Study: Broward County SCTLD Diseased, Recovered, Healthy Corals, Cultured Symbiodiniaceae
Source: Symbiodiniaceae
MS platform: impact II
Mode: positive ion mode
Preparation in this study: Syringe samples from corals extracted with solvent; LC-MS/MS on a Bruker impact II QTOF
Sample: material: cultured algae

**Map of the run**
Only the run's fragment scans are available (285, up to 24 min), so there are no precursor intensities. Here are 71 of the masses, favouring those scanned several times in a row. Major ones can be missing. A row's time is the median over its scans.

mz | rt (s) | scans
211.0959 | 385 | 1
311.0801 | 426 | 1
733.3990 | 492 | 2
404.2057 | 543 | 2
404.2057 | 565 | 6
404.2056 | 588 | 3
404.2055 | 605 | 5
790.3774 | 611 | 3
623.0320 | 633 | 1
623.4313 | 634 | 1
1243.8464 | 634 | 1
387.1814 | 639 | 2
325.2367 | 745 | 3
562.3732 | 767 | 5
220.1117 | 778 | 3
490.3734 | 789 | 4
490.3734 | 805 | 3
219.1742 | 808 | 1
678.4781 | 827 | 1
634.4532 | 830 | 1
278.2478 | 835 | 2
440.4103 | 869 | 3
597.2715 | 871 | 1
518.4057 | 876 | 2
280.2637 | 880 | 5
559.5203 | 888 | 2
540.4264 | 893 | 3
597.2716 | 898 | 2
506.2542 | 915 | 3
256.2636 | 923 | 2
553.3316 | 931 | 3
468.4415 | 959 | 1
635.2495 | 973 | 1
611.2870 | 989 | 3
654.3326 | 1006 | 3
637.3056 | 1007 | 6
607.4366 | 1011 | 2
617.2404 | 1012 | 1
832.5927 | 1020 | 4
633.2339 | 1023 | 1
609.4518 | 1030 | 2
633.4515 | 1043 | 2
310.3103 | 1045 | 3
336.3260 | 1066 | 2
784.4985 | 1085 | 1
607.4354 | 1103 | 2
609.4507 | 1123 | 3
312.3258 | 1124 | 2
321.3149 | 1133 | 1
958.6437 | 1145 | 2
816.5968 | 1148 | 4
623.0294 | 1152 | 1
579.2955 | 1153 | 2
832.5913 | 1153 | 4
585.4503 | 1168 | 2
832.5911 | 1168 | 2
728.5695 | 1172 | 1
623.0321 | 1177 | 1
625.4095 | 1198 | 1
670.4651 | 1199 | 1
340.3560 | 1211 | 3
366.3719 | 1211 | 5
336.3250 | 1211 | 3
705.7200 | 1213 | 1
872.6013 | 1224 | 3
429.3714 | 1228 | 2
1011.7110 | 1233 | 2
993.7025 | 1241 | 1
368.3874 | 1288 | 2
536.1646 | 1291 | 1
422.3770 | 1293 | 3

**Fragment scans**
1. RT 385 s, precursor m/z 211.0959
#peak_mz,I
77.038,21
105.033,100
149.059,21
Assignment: Likely 2-(2-Hydroxyethoxy)ethyl benzoate, O=C(OCCOCCO)c1ccccc1 (C11H14O4, [M+H]+). Likely class: Benzene and substituted derivatives.
Chance of each structure for C11H14O4 [M+H]+:
2-(2-Hydroxyethoxy)ethyl benzoate, O=C(OCCOCCO)c1ccccc1, p=0.75
not listed, p=0.25
Fragment ions:
77.038 C6H5+ phenyl
105.033 C7H5O+ benzoyl
149.059 C9H9O2+ (loss of C2H6O2)

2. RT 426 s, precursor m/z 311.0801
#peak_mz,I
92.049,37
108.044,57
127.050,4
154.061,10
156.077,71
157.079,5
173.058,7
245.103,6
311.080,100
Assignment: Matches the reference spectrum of Sulfadimethoxine. Formula C12H14N4O4S, ion [M+H]+, structure COc1cc(NS(=O)(=O)c2ccc(N)cc2)nc(OC)n1. Belongs to Benzenoids > Benzene and substituted derivatives.
Fragment ions:
92.049 C6H6N+
108.044 C6H6NO+
127.050 C5H7N2O2+
154.061 C6H8N3O2+
156.077 C6H10N3O2+
245.103 C12H13N4O2+ (loss of H2O2S)
311.080 C12H15N4O4S+ (precursor)

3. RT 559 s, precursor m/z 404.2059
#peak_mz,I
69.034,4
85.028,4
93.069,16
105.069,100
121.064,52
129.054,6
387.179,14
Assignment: Ion C22H30NO6+, likely [M+NH4]+ of C22H26O6; structure open.
Chance of each structure for C22H26O6 [M+NH4]+:
Cc1ccc(C2OC3COC(c4ccc(C)cc4)OC3C(C(O)CO)O2)cc1, p=0.47
Cc1ccc(C2OCC(C(O)C(O)C3COC(c4ccc(C)cc4)O3)O2)cc1, p=0.09
Cc1ccccc1C1OC2COC(c3ccccc3C)OC2C(C(O)CO)O1, p=0.04
Cc1ccc(C2OCC(C3OC(c4ccc(C)cc4)OC3C(O)CO)O2)cc1, p=0.03
not listed, p=0.37
Fragment ions:
93.069 C7H9+
105.069 C8H9+
121.064 C8H9O+
129.054 C6H9O3+
387.179 C22H27O6+ (loss of NH3)

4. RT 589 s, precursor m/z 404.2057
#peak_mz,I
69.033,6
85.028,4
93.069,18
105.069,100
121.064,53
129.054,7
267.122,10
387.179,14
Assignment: Ion C22H30NO6+, likely [M+NH4]+ of C22H26O6; structure open.
Chance of each structure for C22H26O6 [M+NH4]+:
Cc1ccc(C2OC3COC(c4ccc(C)cc4)OC3C(C(O)CO)O2)cc1, p=0.47
Cc1ccc(C2OCC(C(O)C(O)C3COC(c4ccc(C)cc4)O3)O2)cc1, p=0.09
Cc1ccccc1C1OC2COC(c3ccccc3C)OC2C(C(O)CO)O1, p=0.04
Cc1ccc(C2OCC(C3OC(c4ccc(C)cc4)OC3C(O)CO)O2)cc1, p=0.03
not listed, p=0.37
Fragment ions:
69.033 C4H5O+
85.028 C4H5O2+
93.069 C7H9+
105.069 C8H9+
121.064 C8H9O+
129.054 C6H9O3+
267.122 C14H19O5+
387.179 C22H27O6+ (loss of NH3)

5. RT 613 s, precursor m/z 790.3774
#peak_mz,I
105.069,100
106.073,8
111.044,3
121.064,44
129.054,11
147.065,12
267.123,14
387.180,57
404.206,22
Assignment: Ion C44H56NO12+, likely [2M+NH4]+ of C22H26O6; structure open. This ion alone may not settle the call.
Fragment ions:
105.069 C8H9+
121.064 C8H9O+
129.054 C6H9O3+
147.065 C6H11O4+
267.123 C14H19O5+
387.180 C22H27O6+
404.206 C22H30NO6+

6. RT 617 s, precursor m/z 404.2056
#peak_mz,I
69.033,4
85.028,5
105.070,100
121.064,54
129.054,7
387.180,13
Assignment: Ion C22H30NO6+, likely [M+NH4]+ of C22H26O6; structure open.
Chance of each structure for C22H26O6 [M+NH4]+:
Cc1ccc(C2OC3COC(c4ccc(C)cc4)OC3C(C(O)CO)O2)cc1, p=0.47
Cc1ccc(C2OCC(C(O)C(O)C3COC(c4ccc(C)cc4)O3)O2)cc1, p=0.09
Cc1ccccc1C1OC2COC(c3ccccc3C)OC2C(C(O)CO)O1, p=0.04
Cc1ccc(C2OCC(C3OC(c4ccc(C)cc4)OC3C(O)CO)O2)cc1, p=0.03
not listed, p=0.37
Fragment ions:
69.033 C4H5O+
85.028 C4H5O2+
105.070 C8H9+
121.064 C8H9O+
129.054 C6H9O3+
387.180 C22H27O6+ (loss of NH3)

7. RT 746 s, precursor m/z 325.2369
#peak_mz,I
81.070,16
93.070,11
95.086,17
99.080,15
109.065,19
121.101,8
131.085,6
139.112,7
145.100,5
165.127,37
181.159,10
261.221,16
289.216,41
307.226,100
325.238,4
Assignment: Ion C19H33O4+, likely [M+H]+ of C19H32O4; structure open.
Fragment ions:
81.070 C6H9+
93.070 C7H9+
95.086 C7H11+
99.080 C6H11O+
109.065 C7H9O+
121.101 C9H13+
131.085 C10H11+
139.112 C9H15O+
145.100 C11H13+
165.127 C11H17O+
181.159 C12H21O+
261.221 C18H29O+ (loss of CH2O2 + H2O)
289.216 C19H29O2+ (loss of 2 H2O)
307.226 C19H31O3+ (loss of H2O)
325.238 C19H33O4+ (precursor)

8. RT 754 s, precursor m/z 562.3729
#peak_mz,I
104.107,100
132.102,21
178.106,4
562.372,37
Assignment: Tentatively LDGCC 22:6, CCC=CCC=CCC=CCC=CCC=CCC=CCCC(=O)OCC(O)COC(OCC[N+](C)(C)C)C(=O)[O-] or a related isomer (C32H51NO7, [M+H]+). Likely class: Glycerolipids.
Fragment ions:
104.107 C5H14NO+
132.102 C6H14NO2+
562.372 C32H52NO7+ (precursor)

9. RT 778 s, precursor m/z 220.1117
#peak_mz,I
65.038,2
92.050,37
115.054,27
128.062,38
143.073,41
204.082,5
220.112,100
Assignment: Likely N-phenyl-2H-naphthalen-1-imine, C1=Cc2ccccc2C(=Nc2ccccc2)C1 (C16H13N, [M+H]+). Likely class: Naphthalenes.
Chance of each structure for C16H13N [M+H]+:
N-phenyl-2H-naphthalen-1-imine, C1=Cc2ccccc2C(=Nc2ccccc2)C1, p=0.72
N-phenyl-1H-naphthalen-2-imine, C1=Cc2ccccc2CC1=Nc1ccccc1, p=0.06
not listed, p=0.22
Fragment ions:
92.050 C6H6N+
115.054 C9H7+
220.112 C16H14N+ (precursor)

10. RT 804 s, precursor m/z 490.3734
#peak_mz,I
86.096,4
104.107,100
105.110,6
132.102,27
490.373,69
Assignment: Likely LDGCC 16:0, CCCCCCCCCCCCCCCC(=O)OCC(O)COC(OCC[N+](C)(C)C)C(=O)[O-] or a close isomer (C26H51NO7, [M+H]+).
Fragment ions:
86.096 C5H12N+
104.107 C5H14NO+
132.102 C6H14NO2+
490.373 C26H52NO7+ (precursor)

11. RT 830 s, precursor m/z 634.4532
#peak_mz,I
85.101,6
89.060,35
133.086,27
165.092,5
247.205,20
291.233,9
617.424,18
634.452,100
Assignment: C33H60O10, [M+NH4]+: Nonoxynol-9 or an isomer (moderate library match). CCCCCCCCCc1ccc(OCCOCCOCCOCCOCCOCCOCCOCCOCCO)cc1. Class: Benzenoids / Phenol ethers.
Fragment ions:
85.101 C6H13+
89.060 C4H9O2+
133.086 C6H13O3+
247.205 C17H27O+
291.233 C19H31O2+
617.424 C33H61O10+ (loss of NH3)
634.452 C33H64NO10+ (precursor)

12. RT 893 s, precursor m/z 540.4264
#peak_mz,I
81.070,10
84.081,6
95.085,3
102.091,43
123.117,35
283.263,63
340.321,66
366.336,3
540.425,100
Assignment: Ion C31H58NO6+, likely [M+H]+ of C31H57NO6; structure open. Likely class: Fatty Acyls.
Chance of each structure for C31H57NO6 [M+H]+:
CCCCCCCCCCCCCCCC(=O)OCCN1C(C)(C)CC(OC(=O)CCC(=O)O)CC1(C)C (in silico), p=0.23
not listed, p=0.77
Fragment ions:
81.070 C6H9+
84.081 C5H10N+
95.085 C7H11+
102.091 C5H12NO+
123.117 C9H15+
283.263 C18H35O2+
340.321 C21H42NO2+
366.336 C23H44NO2+
540.425 C31H58NO6+ (precursor)

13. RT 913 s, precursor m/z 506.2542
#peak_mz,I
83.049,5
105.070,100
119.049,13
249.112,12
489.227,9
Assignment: Ion C30H36NO6+, likely [M+NH4]+ of C30H32O6; structure open.
Chance of each structure for C30H32O6 [M+NH4]+:
Cc1ccc(C2OCC(C3OC(c4ccc(C)cc4)OC4COC(c5ccc(C)cc5)OC43)O2)cc1, p=0.11
not listed, p=0.89
Fragment ions:
83.049 C5H7O+
105.070 C8H9+
119.049 C8H7O+
249.112 C14H17O4+
489.227 C30H33O6+ (loss of NH3)

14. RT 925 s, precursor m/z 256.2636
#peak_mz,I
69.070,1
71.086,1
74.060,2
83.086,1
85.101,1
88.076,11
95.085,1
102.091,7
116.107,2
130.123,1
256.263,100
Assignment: C16H33NO, seen as [M+H]+. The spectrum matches Palmitamide, CCCCCCCCCCCCCCCC(N)=O (MSI level 2). The spectrum does not place double bonds or branches. Compound class: Fatty Acyls.
Fragment ions:
69.070 C5H9+
71.086 C5H11+
74.060 C3H8NO+
83.086 C6H11+
85.101 C6H13+
88.076 C4H10NO+
95.085 C7H11+
102.091 C5H12NO+
116.107 C6H14NO+
130.123 C7H16NO+
256.263 C16H34NO+ (precursor)

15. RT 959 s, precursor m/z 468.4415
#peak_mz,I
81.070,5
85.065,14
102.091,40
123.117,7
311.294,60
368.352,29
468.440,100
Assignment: Likely CCCCCCCCCCCCCCCCCC(=O)OCCN1C(C)(C)CC(O)CC1(C)C or a close isomer (C29H57NO3, [M+H]+).
Fragment ions:
81.070 C6H9+
85.065 C5H9O+
102.091 C5H12NO+
123.117 C9H15+
311.294 C20H39O2+
368.352 C23H46NO2+
468.440 C29H58NO3+ (precursor)

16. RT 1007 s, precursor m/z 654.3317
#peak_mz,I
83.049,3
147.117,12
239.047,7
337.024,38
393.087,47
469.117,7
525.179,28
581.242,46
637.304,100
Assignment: [M+NH4]+ of C33H50O8P2; best candidate, uncertain: CC(C)(C)c1ccc(OP2(=O)OCC3(CO2)COP(=O)(Oc2ccc(C(C)(C)C)cc2C(C)(C)C)OC3)c(C(C)(C)C)c1.
Chance of each structure for C33H50O8P2 [M+NH4]+:
CC(C)(C)c1ccc(OP2(=O)OCC3(CO2)COP(=O)(Oc2ccc(C(C)(C)C)cc2C(C)(C)C)OC3)c(C(C)(C)C)c1, p=0.66
not listed, p=0.34
Fragment ions:
147.117 C11H15+
393.087 C15H23O8P2+
469.117 C21H27O8P2+
525.179 C25H35O8P2+
581.242 C29H43O8P2+ (loss of C4H11N)
637.304 C33H51O8P2+ (loss of NH3)

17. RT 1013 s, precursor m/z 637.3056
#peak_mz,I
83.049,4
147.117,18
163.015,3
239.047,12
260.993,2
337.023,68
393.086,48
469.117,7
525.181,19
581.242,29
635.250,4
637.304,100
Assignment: Elutes with scan 16, and together they fit one molecule, C33H50O8P2, as [M+NH4]+ there and [M+H]+ here. [M+H]+ of C33H50O8P2; best candidate, uncertain: CC(C)(C)c1ccc(OP2(=O)OCC3(CO2)COP(=O)(Oc2ccc(C(C)(C)C)cc2C(C)(C)C)OC3)c(C(C)(C)C)c1.
Chance of each structure for C33H50O8P2 [M+H]+:
CC(C)(C)c1ccc(OP2(=O)OCC3(CO2)COP(=O)(Oc2ccc(C(C)(C)C)cc2C(C)(C)C)OC3)c(C(C)(C)C)c1, p=0.64
not listed, p=0.36
Fragment ions:
83.049 C5H7O+
147.117 C11H15+
163.015 C5H8O4P+
393.086 C15H23O8P2+
469.117 C21H27O8P2+
525.181 C25H35O8P2+
581.242 C29H43O8P2+ (loss of C4H8)
637.304 C33H51O8P2+ (precursor)

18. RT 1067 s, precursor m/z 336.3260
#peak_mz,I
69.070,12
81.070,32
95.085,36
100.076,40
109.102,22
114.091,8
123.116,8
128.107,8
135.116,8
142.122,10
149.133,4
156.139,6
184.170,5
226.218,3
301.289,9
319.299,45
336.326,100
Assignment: A weak lead: FA 22:2 amide, C22H41NO, [M+H]+.
Fragment ions:
69.070 C5H9+
81.070 C6H9+
95.085 C7H11+
100.076 C5H10NO+
109.102 C8H13+
114.091 C6H12NO+
123.116 C9H15+
128.107 C7H14NO+
135.116 C10H15+
142.122 C8H16NO+
149.133 C11H17+
156.139 C9H18NO+
184.170 C11H22NO+
301.289 C22H37+ (loss of H2O + NH3)
319.299 C22H39O+ (loss of NH3)
336.326 C22H42NO+ (precursor)

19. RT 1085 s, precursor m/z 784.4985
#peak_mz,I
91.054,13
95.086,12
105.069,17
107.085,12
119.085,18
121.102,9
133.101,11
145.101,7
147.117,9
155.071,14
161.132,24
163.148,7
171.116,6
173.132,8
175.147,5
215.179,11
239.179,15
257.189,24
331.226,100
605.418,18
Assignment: Level 3: MGDG 18:5_18:5 | C45H66O10 | [M+NH4]+.
Fragment ions:
91.054 C7H7+
95.086 C7H11+
105.069 C8H9+
107.085 C8H11+
119.085 C9H11+
121.102 C9H13+
133.101 C10H13+
145.101 C11H13+
147.117 C11H15+
155.071 C8H11O3+
161.132 C12H17+
163.148 C12H19+
171.116 C13H15+
173.132 C13H17+
175.147 C13H19+
215.179 C16H23+
239.179 C18H23+
257.189 C18H25O+
331.226 C21H31O3+
605.418 C39H57O5+

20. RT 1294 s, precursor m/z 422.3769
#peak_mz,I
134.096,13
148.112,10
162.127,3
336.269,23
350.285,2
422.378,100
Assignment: Ion C30H48N+, likely [M+H]+ of C30H47N; structure open. Likely class: Benzene and substituted derivatives.
Fragment ions:
134.096 C9H12N+
148.112 C10H14N+
162.127 C11H16N+
336.269 C24H34N+ (loss of C6H14)
350.285 C25H36N+ (loss of C5H12)
422.378 C30H48N+ (precursor)

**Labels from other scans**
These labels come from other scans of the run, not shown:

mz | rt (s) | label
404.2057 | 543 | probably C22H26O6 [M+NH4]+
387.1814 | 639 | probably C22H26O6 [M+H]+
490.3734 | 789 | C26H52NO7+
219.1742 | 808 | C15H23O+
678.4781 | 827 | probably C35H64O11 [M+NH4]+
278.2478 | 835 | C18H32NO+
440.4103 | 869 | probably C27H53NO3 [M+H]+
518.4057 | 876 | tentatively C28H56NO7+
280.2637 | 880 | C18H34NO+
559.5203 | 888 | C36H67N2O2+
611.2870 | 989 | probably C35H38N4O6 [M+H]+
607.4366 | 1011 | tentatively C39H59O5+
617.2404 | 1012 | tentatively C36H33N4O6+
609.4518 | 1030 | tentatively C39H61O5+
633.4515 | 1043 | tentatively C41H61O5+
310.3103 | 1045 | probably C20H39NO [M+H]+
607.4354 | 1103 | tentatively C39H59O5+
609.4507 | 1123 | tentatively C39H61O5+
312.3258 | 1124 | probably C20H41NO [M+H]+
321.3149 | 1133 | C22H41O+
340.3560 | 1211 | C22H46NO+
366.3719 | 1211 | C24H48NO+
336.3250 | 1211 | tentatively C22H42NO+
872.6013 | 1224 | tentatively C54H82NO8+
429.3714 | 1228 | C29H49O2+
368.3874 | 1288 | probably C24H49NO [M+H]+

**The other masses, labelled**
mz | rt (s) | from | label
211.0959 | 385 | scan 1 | likely 2-(2-Hydroxyethoxy)ethyl benzoate, C11H14O4 [M+H]+, usually a lab contaminant
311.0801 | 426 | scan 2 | putatively Sulfadimethoxine, C12H14N4O4S [M+H]+, often an added standard
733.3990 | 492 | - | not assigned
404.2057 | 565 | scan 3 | probably C22H26O6 [M+NH4]+
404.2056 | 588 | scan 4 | probably C22H26O6 [M+NH4]+
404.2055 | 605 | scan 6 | probably C22H26O6 [M+NH4]+
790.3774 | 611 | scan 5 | probably C22H26O6 [2M+NH4]+
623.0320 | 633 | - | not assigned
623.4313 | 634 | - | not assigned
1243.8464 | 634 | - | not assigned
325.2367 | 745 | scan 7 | probably C19H32O4 [M+H]+
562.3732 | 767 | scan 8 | tentatively LDGCC 22:6 or an isomer, C32H51NO7 [M+H]+
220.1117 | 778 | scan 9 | likely N-phenyl-2H-naphthalen-1-imine, C16H13N [M+H]+
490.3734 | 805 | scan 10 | likely LDGCC 16:0 or an isomer, C26H51NO7 [M+H]+
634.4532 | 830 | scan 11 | tentatively Nonoxynol-9 or an isomer, C33H60O10 [M+NH4]+, usually a lab contaminant
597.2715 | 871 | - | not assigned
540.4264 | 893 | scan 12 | probably C31H57NO6 [M+H]+
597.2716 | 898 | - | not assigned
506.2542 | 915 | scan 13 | probably C30H32O6 [M+NH4]+
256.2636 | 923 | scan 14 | putatively Palmitamide or an isomer, C16H33NO [M+H]+, usually a lab contaminant
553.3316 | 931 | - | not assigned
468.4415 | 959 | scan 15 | likely CCCCCCCCCCCCCCCCCC(=O)OCCN1C(C)(C)CC(O)CC1(C)C or an isomer, C29H57NO3 [M+H]+, usually a lab contaminant
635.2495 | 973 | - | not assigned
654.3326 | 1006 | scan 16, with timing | probably [M+NH4]+ of the molecule that gives 637.3056 (C33H50O8P2), usually a lab contaminant
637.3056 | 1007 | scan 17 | tentatively CC(C)(C)c1ccc(OP2(=O)OCC3(CO2)COP(=O)(Oc2ccc(C(C)(C)C)cc2C(C)(C)C)OC3)c(C(C)(C)C)c1, C33H50O8P2 [M+H]+, usually a lab contaminant
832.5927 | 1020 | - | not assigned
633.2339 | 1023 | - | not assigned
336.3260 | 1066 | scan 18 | tentatively FA 22:2 amide, C22H41NO [M+H]+, usually a lab contaminant
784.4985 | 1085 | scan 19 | MGDG 18:5_18:5, C45H66O10 [M+NH4]+
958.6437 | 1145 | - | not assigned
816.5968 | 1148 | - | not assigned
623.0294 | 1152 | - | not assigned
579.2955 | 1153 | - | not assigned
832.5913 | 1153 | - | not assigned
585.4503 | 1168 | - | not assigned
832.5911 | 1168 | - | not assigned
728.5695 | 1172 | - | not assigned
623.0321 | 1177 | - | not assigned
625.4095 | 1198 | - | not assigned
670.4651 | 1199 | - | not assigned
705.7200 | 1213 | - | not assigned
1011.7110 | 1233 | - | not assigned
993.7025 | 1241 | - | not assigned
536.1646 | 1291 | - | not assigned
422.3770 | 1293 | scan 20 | probably C30H47N [M+H]+

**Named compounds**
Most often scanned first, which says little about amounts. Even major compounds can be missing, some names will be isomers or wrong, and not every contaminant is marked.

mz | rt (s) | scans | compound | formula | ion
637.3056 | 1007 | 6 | tentatively CC(C)(C)c1ccc(OP2(=O)OCC3(CO2)COP(=O)(Oc2ccc(C(C)(C)C)cc2C(C)(C)C)OC3)c(C(C)(C)C)c1, usually a lab contaminant | C33H50O8P2 | [M+H]+
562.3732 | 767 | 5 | tentatively LDGCC 22:6 or an isomer | C32H51NO7 | [M+H]+
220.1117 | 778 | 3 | likely N-phenyl-2H-naphthalen-1-imine | C16H13N | [M+H]+
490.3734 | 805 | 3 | likely LDGCC 16:0 or an isomer | C26H51NO7 | [M+H]+
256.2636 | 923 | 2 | putatively Palmitamide or an isomer, usually a lab contaminant | C16H33NO | [M+H]+
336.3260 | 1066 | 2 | tentatively FA 22:2 amide, usually a lab contaminant | C22H41NO | [M+H]+
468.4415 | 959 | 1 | likely CCCCCCCCCCCCCCCCCC(=O)OCCN1C(C)(C)CC(O)CC1(C)C or an isomer, usually a lab contaminant | C29H57NO3 | [M+H]+
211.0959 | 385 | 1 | likely 2-(2-Hydroxyethoxy)ethyl benzoate, usually a lab contaminant | C11H14O4 | [M+H]+
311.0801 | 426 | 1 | putatively Sulfadimethoxine, often an added standard | C12H14N4O4S | [M+H]+
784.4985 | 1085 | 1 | MGDG 18:5_18:5 | C45H66O10 | [M+NH4]+
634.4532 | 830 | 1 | tentatively Nonoxynol-9 or an isomer, usually a lab contaminant | C33H60O10 | [M+NH4]+